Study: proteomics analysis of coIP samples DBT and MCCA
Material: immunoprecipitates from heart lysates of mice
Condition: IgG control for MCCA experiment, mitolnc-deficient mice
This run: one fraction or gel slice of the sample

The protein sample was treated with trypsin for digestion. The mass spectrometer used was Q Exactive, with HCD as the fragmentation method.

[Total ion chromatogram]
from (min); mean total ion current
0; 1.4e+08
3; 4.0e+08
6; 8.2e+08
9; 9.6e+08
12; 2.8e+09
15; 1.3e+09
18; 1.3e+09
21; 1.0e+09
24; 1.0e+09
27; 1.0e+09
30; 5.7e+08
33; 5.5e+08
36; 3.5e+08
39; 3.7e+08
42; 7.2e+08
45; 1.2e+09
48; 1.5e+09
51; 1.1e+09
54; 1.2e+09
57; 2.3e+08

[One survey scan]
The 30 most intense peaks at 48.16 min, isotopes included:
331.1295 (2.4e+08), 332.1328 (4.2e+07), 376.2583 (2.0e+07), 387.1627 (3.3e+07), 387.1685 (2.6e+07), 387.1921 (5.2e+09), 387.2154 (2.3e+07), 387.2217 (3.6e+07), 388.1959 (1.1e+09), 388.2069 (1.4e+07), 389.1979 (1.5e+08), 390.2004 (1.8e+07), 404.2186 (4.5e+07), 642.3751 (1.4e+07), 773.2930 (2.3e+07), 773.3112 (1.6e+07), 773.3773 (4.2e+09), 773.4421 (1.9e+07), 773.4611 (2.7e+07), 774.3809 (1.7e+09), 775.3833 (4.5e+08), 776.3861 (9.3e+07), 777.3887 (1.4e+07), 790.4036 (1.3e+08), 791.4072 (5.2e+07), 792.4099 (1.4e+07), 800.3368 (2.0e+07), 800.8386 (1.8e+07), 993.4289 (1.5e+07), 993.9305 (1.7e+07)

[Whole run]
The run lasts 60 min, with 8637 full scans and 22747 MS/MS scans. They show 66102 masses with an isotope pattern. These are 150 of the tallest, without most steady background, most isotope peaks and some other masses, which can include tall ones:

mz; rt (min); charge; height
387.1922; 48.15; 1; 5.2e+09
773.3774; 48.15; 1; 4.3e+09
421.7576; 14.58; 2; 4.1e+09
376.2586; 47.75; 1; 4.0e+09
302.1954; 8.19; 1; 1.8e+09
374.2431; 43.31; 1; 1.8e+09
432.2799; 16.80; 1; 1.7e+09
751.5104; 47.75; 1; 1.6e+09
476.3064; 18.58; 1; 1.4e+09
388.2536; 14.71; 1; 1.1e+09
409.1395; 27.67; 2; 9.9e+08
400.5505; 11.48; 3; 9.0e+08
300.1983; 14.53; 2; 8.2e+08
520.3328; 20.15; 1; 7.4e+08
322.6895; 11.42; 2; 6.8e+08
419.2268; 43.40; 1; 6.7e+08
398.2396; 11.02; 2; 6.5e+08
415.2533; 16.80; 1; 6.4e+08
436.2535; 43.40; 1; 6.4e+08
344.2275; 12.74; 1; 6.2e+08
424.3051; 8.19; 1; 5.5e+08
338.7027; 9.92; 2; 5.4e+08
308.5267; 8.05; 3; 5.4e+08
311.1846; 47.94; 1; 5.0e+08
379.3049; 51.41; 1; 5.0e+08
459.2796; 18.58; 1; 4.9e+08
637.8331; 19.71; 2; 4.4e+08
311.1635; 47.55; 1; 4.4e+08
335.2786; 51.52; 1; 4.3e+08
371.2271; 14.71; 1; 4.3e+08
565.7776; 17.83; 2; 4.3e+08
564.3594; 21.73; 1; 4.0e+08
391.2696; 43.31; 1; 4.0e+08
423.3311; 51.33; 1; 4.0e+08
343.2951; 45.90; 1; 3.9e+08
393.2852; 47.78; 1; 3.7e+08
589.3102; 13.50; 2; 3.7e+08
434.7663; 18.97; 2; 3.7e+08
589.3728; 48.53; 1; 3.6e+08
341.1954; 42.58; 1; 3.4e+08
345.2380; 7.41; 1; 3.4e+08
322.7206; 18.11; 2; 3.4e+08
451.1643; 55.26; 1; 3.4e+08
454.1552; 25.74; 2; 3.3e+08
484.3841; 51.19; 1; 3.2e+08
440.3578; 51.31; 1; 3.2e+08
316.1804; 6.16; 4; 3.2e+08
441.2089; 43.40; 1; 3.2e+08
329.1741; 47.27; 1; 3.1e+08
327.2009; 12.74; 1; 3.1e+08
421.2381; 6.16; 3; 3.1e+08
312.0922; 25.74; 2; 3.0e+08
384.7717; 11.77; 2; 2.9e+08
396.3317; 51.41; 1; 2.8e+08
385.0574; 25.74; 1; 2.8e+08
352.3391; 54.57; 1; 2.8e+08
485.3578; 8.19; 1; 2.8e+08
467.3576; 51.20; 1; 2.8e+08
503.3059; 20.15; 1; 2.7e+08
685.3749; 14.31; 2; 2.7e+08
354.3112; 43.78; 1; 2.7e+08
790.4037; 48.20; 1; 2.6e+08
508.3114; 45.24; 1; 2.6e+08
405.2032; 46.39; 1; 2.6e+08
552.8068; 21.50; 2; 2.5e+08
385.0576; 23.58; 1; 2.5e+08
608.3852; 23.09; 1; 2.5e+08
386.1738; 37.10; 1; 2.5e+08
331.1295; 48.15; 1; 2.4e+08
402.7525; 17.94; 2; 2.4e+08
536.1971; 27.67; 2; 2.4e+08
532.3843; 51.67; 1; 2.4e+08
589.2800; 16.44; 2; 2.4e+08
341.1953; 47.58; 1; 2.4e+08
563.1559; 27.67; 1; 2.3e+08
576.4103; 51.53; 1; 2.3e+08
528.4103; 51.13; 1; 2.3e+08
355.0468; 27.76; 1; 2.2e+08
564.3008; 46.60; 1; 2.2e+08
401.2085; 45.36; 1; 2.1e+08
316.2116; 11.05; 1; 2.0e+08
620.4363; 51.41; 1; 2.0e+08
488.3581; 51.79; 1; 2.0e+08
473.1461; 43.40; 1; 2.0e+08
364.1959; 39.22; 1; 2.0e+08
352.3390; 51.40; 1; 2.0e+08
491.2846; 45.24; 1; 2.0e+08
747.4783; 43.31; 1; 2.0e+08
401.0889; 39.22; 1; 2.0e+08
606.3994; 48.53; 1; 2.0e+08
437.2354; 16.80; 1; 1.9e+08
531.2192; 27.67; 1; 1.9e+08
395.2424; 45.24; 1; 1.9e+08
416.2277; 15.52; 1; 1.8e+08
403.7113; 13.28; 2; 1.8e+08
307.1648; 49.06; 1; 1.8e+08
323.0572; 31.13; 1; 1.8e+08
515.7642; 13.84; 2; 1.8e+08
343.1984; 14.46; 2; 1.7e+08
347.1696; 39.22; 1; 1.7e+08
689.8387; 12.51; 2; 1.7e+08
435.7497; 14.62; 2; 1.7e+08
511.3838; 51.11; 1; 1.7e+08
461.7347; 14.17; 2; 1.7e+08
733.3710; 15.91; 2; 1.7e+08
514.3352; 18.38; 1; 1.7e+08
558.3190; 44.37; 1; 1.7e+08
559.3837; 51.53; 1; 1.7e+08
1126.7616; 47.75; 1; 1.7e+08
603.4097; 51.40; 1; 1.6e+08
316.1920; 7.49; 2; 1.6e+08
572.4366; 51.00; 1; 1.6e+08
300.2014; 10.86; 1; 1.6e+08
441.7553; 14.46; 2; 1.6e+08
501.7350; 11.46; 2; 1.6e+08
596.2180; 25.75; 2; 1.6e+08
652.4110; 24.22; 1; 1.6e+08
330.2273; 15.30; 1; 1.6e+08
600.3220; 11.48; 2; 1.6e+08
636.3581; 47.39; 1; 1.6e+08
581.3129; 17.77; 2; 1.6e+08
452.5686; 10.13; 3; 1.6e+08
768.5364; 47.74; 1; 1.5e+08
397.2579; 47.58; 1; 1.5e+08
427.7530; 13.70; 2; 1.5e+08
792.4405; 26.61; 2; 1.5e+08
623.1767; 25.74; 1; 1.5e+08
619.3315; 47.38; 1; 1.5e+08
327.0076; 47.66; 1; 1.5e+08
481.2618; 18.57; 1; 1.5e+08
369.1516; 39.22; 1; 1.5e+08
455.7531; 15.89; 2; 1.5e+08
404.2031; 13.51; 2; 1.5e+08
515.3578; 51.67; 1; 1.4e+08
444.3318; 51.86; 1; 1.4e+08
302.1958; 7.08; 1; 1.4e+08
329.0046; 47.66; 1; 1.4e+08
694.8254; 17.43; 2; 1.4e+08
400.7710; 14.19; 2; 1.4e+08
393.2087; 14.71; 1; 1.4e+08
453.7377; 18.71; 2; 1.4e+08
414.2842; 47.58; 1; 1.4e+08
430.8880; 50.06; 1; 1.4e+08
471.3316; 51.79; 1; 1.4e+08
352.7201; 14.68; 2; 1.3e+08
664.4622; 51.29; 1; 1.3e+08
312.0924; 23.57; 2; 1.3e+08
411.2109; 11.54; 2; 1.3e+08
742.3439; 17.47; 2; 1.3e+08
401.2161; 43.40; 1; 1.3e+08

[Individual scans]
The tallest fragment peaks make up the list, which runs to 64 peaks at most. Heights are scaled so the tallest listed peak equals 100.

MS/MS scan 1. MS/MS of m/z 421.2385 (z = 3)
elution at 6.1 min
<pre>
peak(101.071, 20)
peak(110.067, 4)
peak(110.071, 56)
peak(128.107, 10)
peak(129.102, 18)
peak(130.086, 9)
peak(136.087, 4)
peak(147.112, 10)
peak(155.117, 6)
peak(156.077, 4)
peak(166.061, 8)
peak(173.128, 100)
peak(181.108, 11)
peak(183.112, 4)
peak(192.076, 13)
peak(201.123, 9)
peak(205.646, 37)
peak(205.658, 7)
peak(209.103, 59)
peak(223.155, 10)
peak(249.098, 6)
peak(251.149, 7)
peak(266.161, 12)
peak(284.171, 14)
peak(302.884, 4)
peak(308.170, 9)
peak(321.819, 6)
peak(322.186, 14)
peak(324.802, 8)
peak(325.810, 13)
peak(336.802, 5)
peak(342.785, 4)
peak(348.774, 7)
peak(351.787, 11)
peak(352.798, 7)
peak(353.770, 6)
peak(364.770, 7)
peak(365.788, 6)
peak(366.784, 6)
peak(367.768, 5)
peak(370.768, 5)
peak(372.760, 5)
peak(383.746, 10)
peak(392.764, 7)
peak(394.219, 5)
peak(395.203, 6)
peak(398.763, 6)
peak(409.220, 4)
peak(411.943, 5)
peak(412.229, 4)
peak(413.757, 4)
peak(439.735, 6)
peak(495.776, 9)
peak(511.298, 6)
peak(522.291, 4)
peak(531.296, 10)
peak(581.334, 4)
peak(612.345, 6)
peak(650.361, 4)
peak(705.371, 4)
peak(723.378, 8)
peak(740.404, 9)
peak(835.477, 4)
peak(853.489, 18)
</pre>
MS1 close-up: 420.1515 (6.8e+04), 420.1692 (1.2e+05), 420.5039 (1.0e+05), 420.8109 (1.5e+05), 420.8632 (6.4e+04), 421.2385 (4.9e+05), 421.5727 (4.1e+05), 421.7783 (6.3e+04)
Possible sequences:
  TVAHIQTVQHK 99%
From: Long-chain specific acyl-CoA dehydrogenase, mitochondrial (Acadl, P51174)
Peak assignments: 101.071 (Imm-Q), 110.071 (Imm-H), 129.102 (y1-18), 130.086 (y1-17), 147.112 (y1), 173.128 (a2), 181.108 (internal-AH-28), 183.112 (b2-18), 201.123 (b2), 209.103 (internal-AH), 223.155 (internal-HI-28), 251.149 (internal-HI), 266.161 (y2-18), 284.171 (y2), 308.170 (internal-VAH), 322.186 (internal-AHI), 394.219 (y3-18), 395.203 (y3-17), 409.220 (b4), 412.229 (y3), 495.776 (y8(2+)), 511.298 (y4), 522.291 (y9-18(2+)), 531.296 (y9(2+)), 612.345 (y5), 650.361 (b6), 723.378 (y6-17), 740.404 (y6), 835.477 (y7-18), 853.489 (y7)

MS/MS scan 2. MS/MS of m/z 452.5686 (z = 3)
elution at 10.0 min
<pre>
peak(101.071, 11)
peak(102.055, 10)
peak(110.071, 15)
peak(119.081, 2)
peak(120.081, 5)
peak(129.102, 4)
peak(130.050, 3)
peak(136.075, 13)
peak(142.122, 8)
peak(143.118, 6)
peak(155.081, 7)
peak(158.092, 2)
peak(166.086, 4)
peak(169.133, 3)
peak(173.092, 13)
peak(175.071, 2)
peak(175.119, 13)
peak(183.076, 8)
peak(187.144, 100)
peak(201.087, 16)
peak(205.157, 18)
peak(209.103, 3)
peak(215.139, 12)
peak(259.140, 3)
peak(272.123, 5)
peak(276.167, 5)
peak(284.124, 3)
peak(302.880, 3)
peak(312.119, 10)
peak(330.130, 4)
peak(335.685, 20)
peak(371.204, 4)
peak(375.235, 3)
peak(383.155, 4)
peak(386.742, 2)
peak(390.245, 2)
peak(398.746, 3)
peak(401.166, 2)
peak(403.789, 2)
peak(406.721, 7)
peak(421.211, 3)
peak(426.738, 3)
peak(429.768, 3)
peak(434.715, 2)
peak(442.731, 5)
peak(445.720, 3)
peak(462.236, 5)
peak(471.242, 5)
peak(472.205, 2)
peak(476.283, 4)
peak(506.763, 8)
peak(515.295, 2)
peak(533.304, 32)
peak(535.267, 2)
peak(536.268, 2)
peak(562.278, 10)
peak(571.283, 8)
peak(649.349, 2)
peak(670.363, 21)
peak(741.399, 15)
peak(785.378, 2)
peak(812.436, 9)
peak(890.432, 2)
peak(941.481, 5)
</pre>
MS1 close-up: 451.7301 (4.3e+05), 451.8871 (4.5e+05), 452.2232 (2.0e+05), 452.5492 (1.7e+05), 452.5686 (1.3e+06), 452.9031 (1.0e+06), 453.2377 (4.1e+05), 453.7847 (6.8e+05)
Possible sequences:
  TIEAEAAHGTVTR 99%
From: Isocitrate dehydrogenase [NADP], mitochondrial (Idh2, P54071)
Peak assignments: 102.055 (Imm-E), 110.071 (Imm-H), 158.092 (y1-17), 173.092 (internal-EA-28), 175.119 (y1), 183.076 (internal-EA-18), 187.144 (a2), 201.087 (internal-EA), 209.103 (internal-AH), 215.139 (b2), 259.140 (y2-17), 272.123 (internal-AEA), 276.167 (y2), 312.119 (internal-EAE-18), 330.130 (internal-EAE), 335.685 (y6(2+)), 371.204 (y7(2+)), 375.235 (y3), 401.166 (internal-EAEA), 406.721 (y8(2+)), 462.236 (y9-18(2+)), 471.242 (y9(2+)), 476.283 (y4), 506.763 (y10(2+)), 515.295 (y5-18), 533.304 (y5), 562.278 (y11-18(2+)), 571.283 (y11(2+)), 670.363 (y6), 741.399 (y7), 812.436 (y8), 941.481 (y9)

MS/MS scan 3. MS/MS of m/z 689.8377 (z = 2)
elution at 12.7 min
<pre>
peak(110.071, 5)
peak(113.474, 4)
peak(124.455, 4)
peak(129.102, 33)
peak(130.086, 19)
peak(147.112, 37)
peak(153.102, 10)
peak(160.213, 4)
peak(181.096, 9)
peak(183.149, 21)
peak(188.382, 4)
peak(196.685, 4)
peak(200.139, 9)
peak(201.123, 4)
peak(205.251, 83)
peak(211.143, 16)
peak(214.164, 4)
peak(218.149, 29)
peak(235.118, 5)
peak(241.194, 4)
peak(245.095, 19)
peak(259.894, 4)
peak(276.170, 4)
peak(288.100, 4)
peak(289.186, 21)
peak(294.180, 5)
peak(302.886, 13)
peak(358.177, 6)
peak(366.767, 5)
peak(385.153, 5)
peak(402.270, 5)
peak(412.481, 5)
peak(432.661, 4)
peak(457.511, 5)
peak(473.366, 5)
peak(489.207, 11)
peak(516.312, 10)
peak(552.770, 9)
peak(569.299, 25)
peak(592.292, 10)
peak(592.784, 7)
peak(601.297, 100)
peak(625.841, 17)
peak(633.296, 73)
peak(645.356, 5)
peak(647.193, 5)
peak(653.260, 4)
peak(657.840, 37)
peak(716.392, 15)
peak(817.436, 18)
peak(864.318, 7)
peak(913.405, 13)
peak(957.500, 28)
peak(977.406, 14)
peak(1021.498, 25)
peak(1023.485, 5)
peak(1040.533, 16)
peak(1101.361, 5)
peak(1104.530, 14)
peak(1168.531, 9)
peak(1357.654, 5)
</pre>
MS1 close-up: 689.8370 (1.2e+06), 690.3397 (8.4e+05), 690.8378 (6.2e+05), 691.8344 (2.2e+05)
Possible sequences:
  LPM(+15.99)GM(+15.99)TAENLAAK 99%
From: 3-ketoacyl-CoA thiolase, mitochondrial (Acaa2, Q8BWT1)
Peak assignments: 129.102 (y1-18), 130.086 (y1-17), 147.112 (y1), 183.149 (a2), 200.139 (y2-18), 201.123 (y2-17), 211.143 (b2), 218.149 (y2), 289.186 (y3), 294.180 (b3-64), 358.177 (b3), 402.270 (y4), 516.312 (y5), 601.297 (y12-64(2+)), 633.296 (y12(2+)), 645.356 (y6), 657.840 (p-64(2+)), 716.392 (y7), 817.436 (y8), 913.405 (b9-64), 957.500 (y10-64), 977.406 (b9), 1021.498 (y10), 1104.530 (y11-64), 1168.531 (y11)

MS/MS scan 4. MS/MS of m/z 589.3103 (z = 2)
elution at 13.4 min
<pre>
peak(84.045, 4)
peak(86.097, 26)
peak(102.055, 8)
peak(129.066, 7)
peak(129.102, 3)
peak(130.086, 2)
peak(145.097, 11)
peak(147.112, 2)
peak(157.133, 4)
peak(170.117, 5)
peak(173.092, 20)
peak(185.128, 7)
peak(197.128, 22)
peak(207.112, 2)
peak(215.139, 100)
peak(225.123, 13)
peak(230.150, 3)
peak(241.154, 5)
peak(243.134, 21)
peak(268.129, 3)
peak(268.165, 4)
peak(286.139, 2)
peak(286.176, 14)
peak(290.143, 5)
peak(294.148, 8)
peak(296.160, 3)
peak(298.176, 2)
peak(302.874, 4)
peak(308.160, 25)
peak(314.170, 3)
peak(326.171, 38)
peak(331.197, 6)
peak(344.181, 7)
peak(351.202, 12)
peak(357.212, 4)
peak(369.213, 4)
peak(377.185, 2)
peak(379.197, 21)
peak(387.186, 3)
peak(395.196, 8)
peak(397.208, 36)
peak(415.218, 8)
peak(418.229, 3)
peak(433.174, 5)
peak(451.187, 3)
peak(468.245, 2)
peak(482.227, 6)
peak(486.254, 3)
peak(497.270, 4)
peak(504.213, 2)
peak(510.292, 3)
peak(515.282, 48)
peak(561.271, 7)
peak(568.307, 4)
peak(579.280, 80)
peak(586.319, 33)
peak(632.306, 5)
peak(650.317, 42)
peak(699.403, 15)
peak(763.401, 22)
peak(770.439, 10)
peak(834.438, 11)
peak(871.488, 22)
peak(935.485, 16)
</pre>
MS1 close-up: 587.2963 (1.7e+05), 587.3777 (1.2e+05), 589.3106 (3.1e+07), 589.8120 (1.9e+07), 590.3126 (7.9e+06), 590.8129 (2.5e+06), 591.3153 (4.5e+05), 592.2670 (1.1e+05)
Possible sequences:
  EITALAPSTM(+15.99)K 99%
From: Actin, alpha cardiac muscle 1 (Actc1, P68033) (or a close relative)
Peak assignments: 84.045 (Imm-E-18), 86.097 (Imm-L/I), 102.055 (a1), 129.102 (y1-18), 130.086 (y1-17), 145.097 (internal-TA-28), 147.112 (y1), 157.133 (internal-AL-28), 173.092 (internal-TA), 185.128 (internal-AL), 215.139 (a2), 225.123 (b2-18), 230.150 (y2-64), 243.134 (b2), 268.129 (internal-PST-18), 268.165 (internal-ITA-18), 286.139 (internal-PST), 286.176 (internal-ITA), 290.143 (y5(2+)), 294.148 (y2), 326.171 (b3-18), 331.197 (y3-64), 344.181 (b3), 357.212 (internal-TALA), 369.213 (internal-LAPS), 377.185 (y3-18), 395.196 (y3), 397.208 (b4-18), 415.218 (b4), 418.229 (y4-64), 433.174 (internal-PSTM(+15.99)), 468.245 (y9(2+)), 482.227 (y4), 510.292 (b5-18), 515.282 (y5-64), 561.271 (y5-18), 579.280 (y5), 586.319 (y6-64), 632.306 (y6-18), 650.317 (y6), 699.403 (y7-64), 763.401 (y7), 770.439 (y8-64), 834.438 (y8), 871.488 (y9-64), 935.485 (y9)

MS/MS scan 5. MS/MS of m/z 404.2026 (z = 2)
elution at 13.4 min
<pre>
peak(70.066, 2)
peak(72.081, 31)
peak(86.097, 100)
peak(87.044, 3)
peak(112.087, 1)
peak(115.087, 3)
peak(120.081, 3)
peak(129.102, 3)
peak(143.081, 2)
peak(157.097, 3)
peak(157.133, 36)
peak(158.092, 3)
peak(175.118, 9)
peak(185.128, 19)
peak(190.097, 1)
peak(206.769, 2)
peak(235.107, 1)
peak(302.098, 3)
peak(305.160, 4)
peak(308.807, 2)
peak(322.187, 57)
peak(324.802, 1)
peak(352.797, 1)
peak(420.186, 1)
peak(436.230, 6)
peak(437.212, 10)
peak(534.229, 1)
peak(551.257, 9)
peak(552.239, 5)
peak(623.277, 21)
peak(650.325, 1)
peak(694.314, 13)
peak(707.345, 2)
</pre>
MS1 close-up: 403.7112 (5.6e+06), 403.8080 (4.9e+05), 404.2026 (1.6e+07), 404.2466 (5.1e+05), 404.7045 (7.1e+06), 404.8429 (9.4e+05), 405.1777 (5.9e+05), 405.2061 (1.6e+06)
Possible sequences:
  LAADDFR 99%
From: Keratin, type I cytoskeletal 10 (KRT10, P13645, Homo sapiens) (or a close relative), a common contaminant
Peak assignments: 86.097 (Imm-L/I), 112.087 (Imm-R-17), 115.087 (internal-AA-28), 120.081 (Imm-F), 143.081 (internal-AA), 157.133 (a2), 158.092 (y1-17), 175.118 (y1), 185.128 (b2), 302.098 (internal-ADD), 305.160 (y2-17), 322.187 (y2), 420.186 (y3-17), 437.212 (y3), 534.229 (y4-18), 552.239 (y4), 623.277 (y5), 694.314 (y6)

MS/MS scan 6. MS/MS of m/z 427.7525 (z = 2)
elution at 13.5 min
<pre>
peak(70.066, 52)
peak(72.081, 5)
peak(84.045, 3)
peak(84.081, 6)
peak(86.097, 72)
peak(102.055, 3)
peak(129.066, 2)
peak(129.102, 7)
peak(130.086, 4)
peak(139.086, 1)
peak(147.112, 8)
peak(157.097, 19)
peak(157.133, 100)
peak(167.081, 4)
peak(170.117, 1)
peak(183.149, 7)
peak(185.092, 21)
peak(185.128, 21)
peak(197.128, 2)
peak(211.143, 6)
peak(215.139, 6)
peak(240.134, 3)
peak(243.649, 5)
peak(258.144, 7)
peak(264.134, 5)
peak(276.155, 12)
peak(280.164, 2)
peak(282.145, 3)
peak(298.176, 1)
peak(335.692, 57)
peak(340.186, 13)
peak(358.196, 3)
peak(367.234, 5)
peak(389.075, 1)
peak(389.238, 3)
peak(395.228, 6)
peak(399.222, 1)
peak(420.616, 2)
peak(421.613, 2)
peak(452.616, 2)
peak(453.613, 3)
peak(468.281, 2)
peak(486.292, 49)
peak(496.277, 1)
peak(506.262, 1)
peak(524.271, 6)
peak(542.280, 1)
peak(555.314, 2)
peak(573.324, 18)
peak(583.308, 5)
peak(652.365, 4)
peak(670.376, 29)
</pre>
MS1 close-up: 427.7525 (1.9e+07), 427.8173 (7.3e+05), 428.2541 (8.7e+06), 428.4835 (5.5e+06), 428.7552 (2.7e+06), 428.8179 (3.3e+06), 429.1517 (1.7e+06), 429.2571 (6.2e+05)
Possible sequences:
  ALPSPIEK 99%
From: Ig-like domain-containing protein (Q9D8L4)
Peak assignments: 70.066 (Imm-P), 84.045 (Imm-E-18), 84.081 (Imm-K-17), 86.097 (Imm-L/I), 102.055 (Imm-E), 129.102 (y1-18), 130.086 (y1-17), 147.112 (y1), 157.097 (internal-PS-28), 157.133 (a2), 167.081 (internal-PS-18), 183.149 (internal-LP-28), 185.092 (internal-PS), 185.128 (b2), 211.143 (internal-LP), 243.649 (y4(2+)), 258.144 (y2-18), 264.134 (internal-PSP-18), 276.155 (y2), 280.164 (internal-LPS-18), 282.145 (internal-PSP), 298.176 (internal-LPS), 335.692 (y6(2+)), 340.186 (internal-PIE), 389.238 (y3), 395.228 (internal-LPSP), 468.281 (y4-18), 486.292 (y4), 524.271 (internal-PSPIE), 555.314 (y5-18), 573.324 (y5), 652.365 (y6-18), 670.376 (y6)

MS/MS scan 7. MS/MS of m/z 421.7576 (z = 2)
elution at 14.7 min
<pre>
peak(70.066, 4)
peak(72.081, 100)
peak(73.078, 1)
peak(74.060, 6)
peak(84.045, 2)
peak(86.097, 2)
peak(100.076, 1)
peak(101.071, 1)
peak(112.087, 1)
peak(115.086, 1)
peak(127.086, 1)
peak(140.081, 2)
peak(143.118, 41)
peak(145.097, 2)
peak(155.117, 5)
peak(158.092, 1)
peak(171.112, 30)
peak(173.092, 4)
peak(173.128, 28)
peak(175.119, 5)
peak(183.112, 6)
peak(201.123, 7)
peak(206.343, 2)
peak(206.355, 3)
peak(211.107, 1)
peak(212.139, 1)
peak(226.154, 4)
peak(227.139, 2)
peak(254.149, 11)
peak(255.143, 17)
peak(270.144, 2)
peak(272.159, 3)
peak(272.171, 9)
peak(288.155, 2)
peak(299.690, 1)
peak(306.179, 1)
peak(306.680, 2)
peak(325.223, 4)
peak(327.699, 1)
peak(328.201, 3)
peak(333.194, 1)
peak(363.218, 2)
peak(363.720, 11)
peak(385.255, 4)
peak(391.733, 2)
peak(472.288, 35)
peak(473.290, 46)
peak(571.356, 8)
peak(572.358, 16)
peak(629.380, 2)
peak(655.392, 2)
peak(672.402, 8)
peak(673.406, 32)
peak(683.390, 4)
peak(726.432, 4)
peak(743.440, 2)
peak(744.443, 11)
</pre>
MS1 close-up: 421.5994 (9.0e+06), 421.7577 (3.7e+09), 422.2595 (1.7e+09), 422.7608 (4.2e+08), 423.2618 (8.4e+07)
Possible sequences:
  VATVSLPR 99%
From: Trypsin (P00761, Sus scrofa), a common contaminant
Peak assignments: 70.066 (Imm-P), 72.081 (Imm-V), 74.060 (Imm-T), 86.097 (Imm-L/I), 112.087 (Imm-R-17), 143.118 (a2), 145.097 (internal-AT-28), 158.092 (y1-17), 171.112 (b2), 173.092 (internal-AT), 173.128 (internal-TV-28), 175.119 (y1), 183.112 (internal-TV-18), 201.123 (internal-TV), 254.149 (b3-18), 255.143 (y2-17), 270.144 (internal-TVS-18), 272.159 (b3), 272.171 (y2), 288.155 (internal-TVS), 327.699 (y6-18(2+)), 363.218 (y7-18(2+)), 385.255 (y3), 472.288 (y4), 672.402 (y6), 743.440 (y7)

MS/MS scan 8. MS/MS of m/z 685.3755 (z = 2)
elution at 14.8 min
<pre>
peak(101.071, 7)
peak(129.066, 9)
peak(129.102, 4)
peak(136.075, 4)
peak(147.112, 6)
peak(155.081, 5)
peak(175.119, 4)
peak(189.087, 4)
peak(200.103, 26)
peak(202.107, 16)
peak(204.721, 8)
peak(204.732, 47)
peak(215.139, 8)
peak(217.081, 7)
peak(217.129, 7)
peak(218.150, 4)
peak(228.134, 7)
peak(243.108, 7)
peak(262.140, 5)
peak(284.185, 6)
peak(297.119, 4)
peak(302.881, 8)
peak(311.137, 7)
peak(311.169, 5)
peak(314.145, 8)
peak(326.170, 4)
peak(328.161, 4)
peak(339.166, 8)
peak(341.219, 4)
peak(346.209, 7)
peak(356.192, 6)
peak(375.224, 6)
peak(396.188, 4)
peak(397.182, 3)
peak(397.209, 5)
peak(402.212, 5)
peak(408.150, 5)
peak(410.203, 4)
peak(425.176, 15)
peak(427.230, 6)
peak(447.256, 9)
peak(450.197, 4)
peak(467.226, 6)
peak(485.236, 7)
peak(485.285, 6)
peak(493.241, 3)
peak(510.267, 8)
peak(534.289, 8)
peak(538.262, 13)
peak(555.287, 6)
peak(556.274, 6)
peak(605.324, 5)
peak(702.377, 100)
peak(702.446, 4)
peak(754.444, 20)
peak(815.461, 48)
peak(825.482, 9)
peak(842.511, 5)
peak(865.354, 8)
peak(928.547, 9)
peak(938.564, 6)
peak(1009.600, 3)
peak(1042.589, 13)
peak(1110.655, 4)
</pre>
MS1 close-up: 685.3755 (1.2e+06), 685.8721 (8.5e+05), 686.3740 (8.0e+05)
Possible sequences:
  GAAQNIIPASTGAAK 99%
From: Glyceraldehyde-3-phosphate dehydrogenase (Gapdh, P16858)
Peak assignments: 101.071 (a2), 129.066 (b2), 129.102 (y1-18), 147.112 (y1), 189.087 (internal-ST), 200.103 (b3), 218.150 (y2), 228.134 (internal-NI), 243.108 (internal-QN), 311.137 (b4-17), 314.145 (internal-AQN), 328.161 (b4), 341.219 (internal-NII), 346.209 (y4), 356.192 (internal-QNI), 425.176 (b5-17), 427.230 (internal-AQNI), 447.256 (y5), 485.236 (internal-PASTGA), 534.289 (y6), 538.262 (b6-17), 555.287 (b6), 605.324 (y7), 702.377 (y8), 815.461 (y9), 928.547 (y10), 1042.589 (y11)

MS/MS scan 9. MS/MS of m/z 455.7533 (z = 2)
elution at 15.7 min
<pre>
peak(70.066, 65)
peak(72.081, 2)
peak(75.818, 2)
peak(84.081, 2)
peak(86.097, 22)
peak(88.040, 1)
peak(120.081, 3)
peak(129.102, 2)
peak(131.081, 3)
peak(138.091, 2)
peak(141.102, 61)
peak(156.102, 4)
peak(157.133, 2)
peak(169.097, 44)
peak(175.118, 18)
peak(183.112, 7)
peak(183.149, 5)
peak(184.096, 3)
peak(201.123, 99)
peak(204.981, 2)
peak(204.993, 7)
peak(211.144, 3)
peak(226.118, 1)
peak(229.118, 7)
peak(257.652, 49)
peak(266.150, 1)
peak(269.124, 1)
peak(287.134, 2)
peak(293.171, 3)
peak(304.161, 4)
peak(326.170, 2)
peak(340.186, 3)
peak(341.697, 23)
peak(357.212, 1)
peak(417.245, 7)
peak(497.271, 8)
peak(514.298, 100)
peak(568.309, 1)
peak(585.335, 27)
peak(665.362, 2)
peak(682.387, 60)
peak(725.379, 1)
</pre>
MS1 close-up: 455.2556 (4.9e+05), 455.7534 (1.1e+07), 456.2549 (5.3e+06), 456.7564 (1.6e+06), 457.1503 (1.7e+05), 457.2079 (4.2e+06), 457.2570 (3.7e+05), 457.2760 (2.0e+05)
Possible sequences:
  DLPAPIER 99%
From: Immunoglobulin heavy constant gamma 2A (Ighg2a, P01865) (or a close relative)
Peak assignments: 70.066 (Imm-P), 86.097 (Imm-L/I), 88.040 (a1), 141.102 (internal-PA-28), 169.097 (internal-PA), 175.118 (y1), 183.149 (internal-LP-28), 201.123 (a2), 211.144 (internal-LP), 229.118 (b2), 257.652 (y4(2+)), 266.150 (internal-PAP), 287.134 (y2-17), 293.171 (y5(2+)), 304.161 (y2), 326.170 (b3), 340.186 (internal-PIE), 341.697 (y6(2+)), 417.245 (y3), 497.271 (y4-17), 514.298 (y4), 568.309 (y5-17), 585.335 (y5), 665.362 (y6-17), 682.387 (y6)

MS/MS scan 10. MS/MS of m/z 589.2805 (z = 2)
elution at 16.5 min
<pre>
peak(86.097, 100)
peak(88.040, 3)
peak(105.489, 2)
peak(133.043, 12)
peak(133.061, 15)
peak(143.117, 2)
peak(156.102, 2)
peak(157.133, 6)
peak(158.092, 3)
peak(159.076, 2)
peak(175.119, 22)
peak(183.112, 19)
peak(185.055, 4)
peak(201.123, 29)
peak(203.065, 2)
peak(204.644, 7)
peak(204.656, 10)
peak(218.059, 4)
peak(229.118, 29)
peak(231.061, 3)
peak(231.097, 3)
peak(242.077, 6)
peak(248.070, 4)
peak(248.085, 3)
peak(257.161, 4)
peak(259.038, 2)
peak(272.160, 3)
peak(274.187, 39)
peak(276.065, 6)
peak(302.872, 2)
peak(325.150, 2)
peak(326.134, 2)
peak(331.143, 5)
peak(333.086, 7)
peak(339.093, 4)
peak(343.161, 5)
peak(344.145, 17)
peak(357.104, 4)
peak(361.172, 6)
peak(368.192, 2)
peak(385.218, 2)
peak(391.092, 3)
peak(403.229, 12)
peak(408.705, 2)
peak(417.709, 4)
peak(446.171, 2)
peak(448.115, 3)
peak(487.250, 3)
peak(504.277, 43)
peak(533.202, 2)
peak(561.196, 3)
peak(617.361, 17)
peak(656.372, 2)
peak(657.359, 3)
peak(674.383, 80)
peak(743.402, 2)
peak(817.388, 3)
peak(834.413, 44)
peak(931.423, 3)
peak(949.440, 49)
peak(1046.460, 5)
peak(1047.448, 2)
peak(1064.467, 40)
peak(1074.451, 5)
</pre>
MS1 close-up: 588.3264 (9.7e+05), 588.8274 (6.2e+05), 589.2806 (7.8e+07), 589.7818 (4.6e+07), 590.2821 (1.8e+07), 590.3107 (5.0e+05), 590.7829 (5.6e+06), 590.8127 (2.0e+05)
Possible sequences:
  LDDC(+57.02)GLTEVR 99%
From: Ribonuclease inhibitor (Rnh1, Q91VI7)
Peak assignments: 86.097 (Imm-L/I), 88.040 (Imm-D), 133.043 (Imm-C(cam)), 158.092 (y1-17), 175.119 (y1), 201.123 (a2), 203.065 (internal-DD-28), 218.059 (internal-C(+57.02)G), 229.118 (b2), 231.061 (internal-DD), 231.097 (internal-TE), 248.070 (internal-DC(+57.02)-28), 257.161 (y2-17), 272.160 (internal-GLT), 274.187 (y2), 276.065 (internal-DC(+57.02)), 326.134 (b3-18), 331.143 (internal-C(+57.02)GL), 333.086 (internal-DC(+57.02)G), 344.145 (b3), 385.218 (y3-18), 391.092 (internal-DDC(+57.02)), 403.229 (y3), 408.705 (y7-18(2+)), 417.709 (y7(2+)), 446.171 (internal-DC(+57.02)GL), 448.115 (internal-DDC(+57.02)G), 487.250 (y4-17), 504.277 (y4), 533.202 (a5), 561.196 (b5), 617.361 (y5), 656.372 (y6-18), 657.359 (y6-17), 674.383 (y6), 817.388 (y7-17), 834.413 (y7), 931.423 (y8-18), 949.440 (y8), 1046.460 (y9-18), 1047.448 (y9-17), 1064.467 (y9)

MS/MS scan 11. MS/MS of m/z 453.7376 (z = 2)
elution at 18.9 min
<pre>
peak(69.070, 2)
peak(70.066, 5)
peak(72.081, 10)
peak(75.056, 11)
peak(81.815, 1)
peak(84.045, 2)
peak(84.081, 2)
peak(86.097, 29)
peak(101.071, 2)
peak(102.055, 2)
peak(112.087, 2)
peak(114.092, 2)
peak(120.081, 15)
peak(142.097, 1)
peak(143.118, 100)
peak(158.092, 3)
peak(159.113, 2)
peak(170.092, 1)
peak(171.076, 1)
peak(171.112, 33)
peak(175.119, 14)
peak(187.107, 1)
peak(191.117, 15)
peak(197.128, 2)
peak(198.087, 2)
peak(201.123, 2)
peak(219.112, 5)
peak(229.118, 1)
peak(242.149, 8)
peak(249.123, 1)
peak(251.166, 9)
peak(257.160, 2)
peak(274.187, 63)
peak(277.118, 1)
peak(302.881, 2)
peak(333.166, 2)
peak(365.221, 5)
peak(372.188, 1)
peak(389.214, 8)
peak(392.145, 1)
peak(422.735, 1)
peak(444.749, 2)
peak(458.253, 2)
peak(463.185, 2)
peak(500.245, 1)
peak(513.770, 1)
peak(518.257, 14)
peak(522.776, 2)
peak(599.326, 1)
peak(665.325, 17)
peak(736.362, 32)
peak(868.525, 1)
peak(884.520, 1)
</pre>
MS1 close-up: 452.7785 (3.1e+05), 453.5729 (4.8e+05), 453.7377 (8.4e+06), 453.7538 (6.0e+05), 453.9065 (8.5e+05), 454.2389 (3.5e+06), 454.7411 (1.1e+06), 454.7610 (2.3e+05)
Possible sequences:
  GIAFEDVR 99%
From: Medium-chain specific acyl-CoA dehydrogenase, mitochondrial (Acadm, P45952)
Peak assignments: 72.081 (Imm-V), 84.045 (Imm-E-18), 86.097 (Imm-L/I), 102.055 (Imm-E), 112.087 (Imm-R-17), 120.081 (Imm-F), 143.118 (a2), 158.092 (y1-17), 171.112 (b2), 175.119 (y1), 191.117 (internal-AF-28), 219.112 (internal-AF), 242.149 (b3), 249.123 (internal-FE-28), 257.160 (y2-17), 274.187 (y2), 277.118 (internal-FE), 333.166 (y5(2+)), 372.188 (y3-17), 389.214 (b4), 392.145 (internal-FED), 463.185 (internal-AFED), 500.245 (b5-18), 518.257 (b5), 665.325 (y5), 736.362 (y6)

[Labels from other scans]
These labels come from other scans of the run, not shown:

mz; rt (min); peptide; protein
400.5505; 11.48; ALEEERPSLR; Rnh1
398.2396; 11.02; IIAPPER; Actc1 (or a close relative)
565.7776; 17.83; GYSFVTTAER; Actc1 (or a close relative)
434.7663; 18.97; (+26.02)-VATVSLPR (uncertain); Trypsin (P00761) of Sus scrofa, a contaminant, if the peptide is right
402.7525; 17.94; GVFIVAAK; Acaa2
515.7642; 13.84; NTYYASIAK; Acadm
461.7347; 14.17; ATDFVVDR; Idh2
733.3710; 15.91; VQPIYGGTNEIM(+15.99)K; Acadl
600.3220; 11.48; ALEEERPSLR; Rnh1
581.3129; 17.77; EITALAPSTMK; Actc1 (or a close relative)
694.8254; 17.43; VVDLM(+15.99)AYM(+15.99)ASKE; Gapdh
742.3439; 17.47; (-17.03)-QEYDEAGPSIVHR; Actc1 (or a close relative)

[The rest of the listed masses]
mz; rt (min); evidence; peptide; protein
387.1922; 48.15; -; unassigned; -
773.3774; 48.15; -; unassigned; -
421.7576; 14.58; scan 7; VATVSLPR; Trypsin (P00761) of Sus scrofa, a contaminant
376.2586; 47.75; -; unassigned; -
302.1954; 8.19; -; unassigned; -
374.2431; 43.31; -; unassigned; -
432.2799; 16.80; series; probably a PEG-type polymer or detergent, in a series with steps of C2H4O; -
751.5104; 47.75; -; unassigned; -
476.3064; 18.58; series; probably a PEG-type polymer or detergent, in a series with steps of C2H4O; -
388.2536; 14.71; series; probably a PEG-type polymer or detergent, in a series with steps of C2H4O; -
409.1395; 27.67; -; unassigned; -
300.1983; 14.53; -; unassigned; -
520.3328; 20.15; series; probably a PEG-type polymer or detergent, in a series with steps of C2H4O; -
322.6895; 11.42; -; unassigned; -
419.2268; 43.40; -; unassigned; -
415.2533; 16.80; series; probably a PEG-type polymer or detergent, in a series with steps of C2H4O; -
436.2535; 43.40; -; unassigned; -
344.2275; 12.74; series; probably a PEG-type polymer or detergent, in a series with steps of C2H4O; -
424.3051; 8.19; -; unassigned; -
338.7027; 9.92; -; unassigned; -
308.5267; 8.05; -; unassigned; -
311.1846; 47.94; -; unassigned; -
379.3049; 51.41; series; probably a PEG-type polymer or detergent, in a series with steps of C2H4O; -
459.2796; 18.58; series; probably a PEG-type polymer or detergent, in a series with steps of C2H4O; -
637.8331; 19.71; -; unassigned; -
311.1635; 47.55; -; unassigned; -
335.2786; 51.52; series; probably a PEG-type polymer or detergent, in a series with steps of C2H4O; -
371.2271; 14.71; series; probably a PEG-type polymer or detergent, in a series with steps of C2H4O; -
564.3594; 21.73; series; probably a PEG-type polymer or detergent, in a series with steps of C2H4O; -
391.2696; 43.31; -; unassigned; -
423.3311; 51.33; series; probably a PEG-type polymer or detergent, in a series with steps of C2H4O; -
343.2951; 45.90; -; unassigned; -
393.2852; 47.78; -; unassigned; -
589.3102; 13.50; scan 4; EITALAPSTM(+15.99)K; Actc1 (or a close relative)
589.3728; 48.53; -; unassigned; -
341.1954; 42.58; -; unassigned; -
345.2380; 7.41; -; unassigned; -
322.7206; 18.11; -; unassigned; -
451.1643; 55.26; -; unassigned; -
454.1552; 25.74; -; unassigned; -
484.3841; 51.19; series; probably a PEG-type polymer or detergent, in a series with steps of C2H4O; -
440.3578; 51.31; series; probably a PEG-type polymer or detergent, in a series with steps of C2H4O; -
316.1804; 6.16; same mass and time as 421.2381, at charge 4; TVAHIQTVQHK; Acadl
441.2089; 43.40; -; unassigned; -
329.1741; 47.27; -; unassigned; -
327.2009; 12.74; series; probably a PEG-type polymer or detergent, in a series with steps of C2H4O; -
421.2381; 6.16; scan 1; TVAHIQTVQHK; Acadl
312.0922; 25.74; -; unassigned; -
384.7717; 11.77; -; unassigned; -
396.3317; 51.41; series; probably a PEG-type polymer or detergent, in a series with steps of C2H4O; -
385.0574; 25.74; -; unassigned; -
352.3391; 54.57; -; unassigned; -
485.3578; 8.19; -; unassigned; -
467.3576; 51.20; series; probably a PEG-type polymer or detergent, in a series with steps of C2H4O; -
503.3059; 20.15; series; probably a PEG-type polymer or detergent, in a series with steps of C2H4O; -
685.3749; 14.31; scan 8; GAAQNIIPASTGAAK; Gapdh
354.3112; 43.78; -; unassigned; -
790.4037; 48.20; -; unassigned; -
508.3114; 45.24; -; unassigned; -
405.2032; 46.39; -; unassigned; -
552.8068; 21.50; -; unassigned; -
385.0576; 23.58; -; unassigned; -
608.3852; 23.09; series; probably a PEG-type polymer or detergent, in a series with steps of C2H4O; -
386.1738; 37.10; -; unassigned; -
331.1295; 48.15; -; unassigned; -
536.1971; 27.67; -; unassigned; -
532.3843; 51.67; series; probably a PEG-type polymer or detergent, in a series with steps of C2H4O; -
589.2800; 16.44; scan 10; LDDC(+57.02)GLTEVR; Rnh1
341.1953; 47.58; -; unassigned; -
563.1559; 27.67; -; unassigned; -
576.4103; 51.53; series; probably a PEG-type polymer or detergent, in a series with steps of C2H4O; -
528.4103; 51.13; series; probably a PEG-type polymer or detergent, in a series with steps of C2H4O; -
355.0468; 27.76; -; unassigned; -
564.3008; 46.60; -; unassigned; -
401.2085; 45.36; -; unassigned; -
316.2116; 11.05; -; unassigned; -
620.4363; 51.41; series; probably a PEG-type polymer or detergent, in a series with steps of C2H4O; -
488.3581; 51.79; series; probably a PEG-type polymer or detergent, in a series with steps of C2H4O; -
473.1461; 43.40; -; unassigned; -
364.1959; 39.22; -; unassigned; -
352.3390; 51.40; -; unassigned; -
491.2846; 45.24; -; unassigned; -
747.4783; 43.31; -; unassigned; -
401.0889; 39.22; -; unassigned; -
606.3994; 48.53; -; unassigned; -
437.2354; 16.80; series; probably a PEG-type polymer or detergent, in a series with steps of C2H4O; -
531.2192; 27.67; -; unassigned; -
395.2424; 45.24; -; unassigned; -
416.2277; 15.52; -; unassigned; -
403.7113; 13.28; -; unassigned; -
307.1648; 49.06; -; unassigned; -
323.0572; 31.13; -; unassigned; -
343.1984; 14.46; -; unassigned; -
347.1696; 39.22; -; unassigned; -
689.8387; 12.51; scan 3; LPM(+15.99)GM(+15.99)TAENLAAK; Acaa2
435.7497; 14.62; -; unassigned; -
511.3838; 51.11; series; probably a PEG-type polymer or detergent, in a series with steps of C2H4O; -
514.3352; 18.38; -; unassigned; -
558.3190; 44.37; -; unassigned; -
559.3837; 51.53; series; probably a PEG-type polymer or detergent, in a series with steps of C2H4O; -
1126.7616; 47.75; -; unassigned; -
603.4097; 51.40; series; probably a PEG-type polymer or detergent, in a series with steps of C2H4O; -
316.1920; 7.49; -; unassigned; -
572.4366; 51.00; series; probably a PEG-type polymer or detergent, in a series with steps of C2H4O; -
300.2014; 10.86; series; probably a PEG-type polymer or detergent, in a series with steps of C2H4O; -
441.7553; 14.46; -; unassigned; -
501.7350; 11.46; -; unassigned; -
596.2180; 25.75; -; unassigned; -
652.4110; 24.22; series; probably a PEG-type polymer or detergent, in a series with steps of C2H4O; -
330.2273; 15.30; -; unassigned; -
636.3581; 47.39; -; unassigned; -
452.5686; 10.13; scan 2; TIEAEAAHGTVTR; Idh2
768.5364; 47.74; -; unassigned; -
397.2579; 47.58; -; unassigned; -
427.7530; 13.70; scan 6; ALPSPIEK; Ig-like domain-containing protein (Q9D8L4)
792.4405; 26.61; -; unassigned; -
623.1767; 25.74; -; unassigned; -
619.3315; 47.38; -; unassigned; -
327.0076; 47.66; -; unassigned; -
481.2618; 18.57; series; probably a PEG-type polymer or detergent, in a series with steps of C2H4O; -
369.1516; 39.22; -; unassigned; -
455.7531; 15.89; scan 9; DLPAPIER; Ighg2a (or a close relative)
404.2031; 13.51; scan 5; LAADDFR; KRT10 of Homo sapiens (or a close relative), a contaminant
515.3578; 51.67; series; probably a PEG-type polymer or detergent, in a series with steps of C2H4O; -
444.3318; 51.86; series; probably a PEG-type polymer or detergent, in a series with steps of C2H4O; -
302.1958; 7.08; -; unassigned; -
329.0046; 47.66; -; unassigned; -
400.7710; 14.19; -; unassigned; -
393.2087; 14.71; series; probably a PEG-type polymer or detergent, in a series with steps of C2H4O; -
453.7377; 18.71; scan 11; GIAFEDVR; Acadm
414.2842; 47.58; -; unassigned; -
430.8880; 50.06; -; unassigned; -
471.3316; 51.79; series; probably a PEG-type polymer or detergent, in a series with steps of C2H4O; -
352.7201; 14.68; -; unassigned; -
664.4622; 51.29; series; probably a PEG-type polymer or detergent, in a series with steps of C2H4O; -
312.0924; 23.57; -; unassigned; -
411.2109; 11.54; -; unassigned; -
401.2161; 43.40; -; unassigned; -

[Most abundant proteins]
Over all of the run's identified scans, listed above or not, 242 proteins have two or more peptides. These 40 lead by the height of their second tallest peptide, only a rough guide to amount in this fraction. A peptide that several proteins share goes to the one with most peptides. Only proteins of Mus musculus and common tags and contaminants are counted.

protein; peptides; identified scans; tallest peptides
Actin, alpha cardiac muscle 1 (Actc1, P68033) (or a close relative); 37; 178; 6.5e+08 4.3e+08 4.2e+08
Glyceraldehyde-3-phosphate dehydrogenase (Gapdh, P16858); 31; 127; 4.1e+08 2.7e+08 1.4e+08
Ribonuclease inhibitor (Rnh1, Q91VI7); 11; 60; 9.0e+08 2.4e+08 1.8e+08
Long-chain specific acyl-CoA dehydrogenase, mitochondrial (Acadl, P51174); 33; 193; 3.1e+08 1.7e+08 1.3e+08
3-ketoacyl-CoA thiolase, mitochondrial (Acaa2, Q8BWT1); 33; 135; 2.4e+08 1.7e+08 1.3e+08
Isocitrate dehydrogenase [NADP], mitochondrial (Idh2, P54071); 29; 100; 1.7e+08 1.6e+08 1.1e+08
Medium-chain specific acyl-CoA dehydrogenase, mitochondrial (Acadm, P45952); 27; 98; 1.8e+08 1.4e+08 1.2e+08
Keratin, type I cytoskeletal 10 (KRT10, P13645, Homo sapiens), a common contaminant; 33; 92; 1.5e+08 1.2e+08 9.6e+07
Keratin, type II cytoskeletal 1 (KRT1, P04264, Homo sapiens), a common contaminant; 42; 109; 1.2e+08 9.6e+07 9.5e+07
Heterogeneous nuclear ribonucleoproteins A2/B1 (Hnrnpa2b1, O88569); 31; 92; 1.3e+08 9.1e+07 8.2e+07
Heterogeneous nuclear ribonucleoprotein D0 (Hnrnpd, Q60668); 20; 61; 9.3e+07 7.3e+07 3.3e+07
Immunoglobulin heavy constant gamma 2A (Ighg2a, P01865) (or a close relative); 17; 78; 1.5e+08 7.2e+07 5.1e+07
Electron transfer flavoprotein subunit alpha, mitochondrial (Etfa, Q99LC5); 24; 60; 6.2e+07 5.0e+07 3.8e+07
Cytochrome b-c1 complex subunit 2, mitochondrial (Uqcrc2, Q9DB77); 23; 56; 5.2e+07 5.0e+07 4.1e+07
Acetyl-CoA acetyltransferase, mitochondrial (Acat1, Q8QZT1); 22; 61; 5.6e+07 4.7e+07 2.6e+07
Heterogeneous nuclear ribonucleoprotein A3 (Hnrnpa3, Q8BG05); 25; 69; 7.1e+07 4.2e+07 3.5e+07
Trypsin (P00761, Sus scrofa), a common contaminant; 4; 62; 4.1e+09 4.2e+07 2.9e+06
Keratin, type II cytoskeletal 2 epidermal (KRT2, P35908, Homo sapiens), a common contaminant; 29; 45; 5.2e+07 4.2e+07 3.6e+07
Elongation factor Tu, mitochondrial (Tufm, Q8BFR5); 22; 40; 5.6e+07 4.2e+07 2.5e+07
Isocitrate dehydrogenase [NAD] subunit, mitochondrial (Idh3b, Q91VA7); 15; 32; 4.0e+07 3.8e+07 2.5e+07
ADP/ATP translocase 1 (Slc25a4, P48962); 19; 31; 5.1e+07 3.4e+07 2.8e+07
Succinate--CoA ligase [ADP-forming] subunit beta, mitochondrial (Sucla2, Q9Z2I9); 25; 42; 3.6e+07 2.8e+07 2.8e+07
Heterogeneous nuclear ribonucleoprotein H3 (Hnrnph3, D3Z3N4); 10; 25; 6.2e+07 2.6e+07 2.0e+07
Ig-like domain-containing protein (Q9D8L4); 8; 30; 1.5e+08 2.3e+07 2.9e+06
Nucleolysin TIAR (Tial1, P70318); 11; 22; 3.5e+07 2.1e+07 2.0e+07
Tropomyosin alpha-1 chain (Tpm1, P58771); 32; 62; 6.1e+07 1.9e+07 1.4e+07
Keratin, type I cytoskeletal 9 (KRT9, P35527, Homo sapiens), a common contaminant; 21; 45; 3.5e+07 1.9e+07 1.5e+07
Heterogeneous nuclear ribonucleoprotein A1 (Hnrnpa1, P49312); 12; 24; 2.1e+07 1.7e+07 7.8e+06
Pyruvate dehydrogenase E1 component subunit beta, mitochondrial (Pdhb, Q9D051); 15; 40; 2.2e+07 1.6e+07 1.4e+07
Trifunctional enzyme subunit beta, mitochondrial (Hadhb, Q99JY0); 14; 23; 2.3e+07 1.6e+07 1.1e+07
Creatine kinase S-type, mitochondrial (Ckmt2, Q6P8J7); 20; 42; 4.8e+07 1.4e+07 3.6e+06
Igk protein (Igk, Q58EU8); 13; 26; 2.3e+07 1.4e+07 1.0e+07
L-lactate dehydrogenase B chain (Ldhb, P16125); 12; 20; 3.9e+07 1.4e+07 1.4e+07
Heterogeneous nuclear ribonucleoprotein A/B (Hnrnpab, Q99020); 17; 33; 2.0e+07 1.3e+07 1.2e+07
Small ribosomal subunit protein mS27 (Mrps27, Q8BK72); 18; 28; 1.9e+07 1.3e+07 1.1e+07
Keratin, type II cytoskeletal 5 (KRT5, P13647, Homo sapiens), a common contaminant; 17; 21; 1.3e+07 1.3e+07 5.8e+06
Heterogeneous nuclear ribonucleoproteins C1/C2 (Hnrnpc, Q9Z204); 17; 31; 4.3e+07 1.2e+07 6.1e+06
Pyruvate dehydrogenase E1 component subunit alpha, somatic form, mitochondrial (Pdha1, P35486); 18; 25; 2.0e+07 1.2e+07 1.1e+07
Small ribosomal subunit protein mS22 (Mrps22, Q9CXW2); 15; 24; 1.9e+07 1.1e+07 7.8e+06
Albumin (ALB, P02769, Bos taurus), a common contaminant; 15; 21; 1.5e+07 1.1e+07 7.3e+06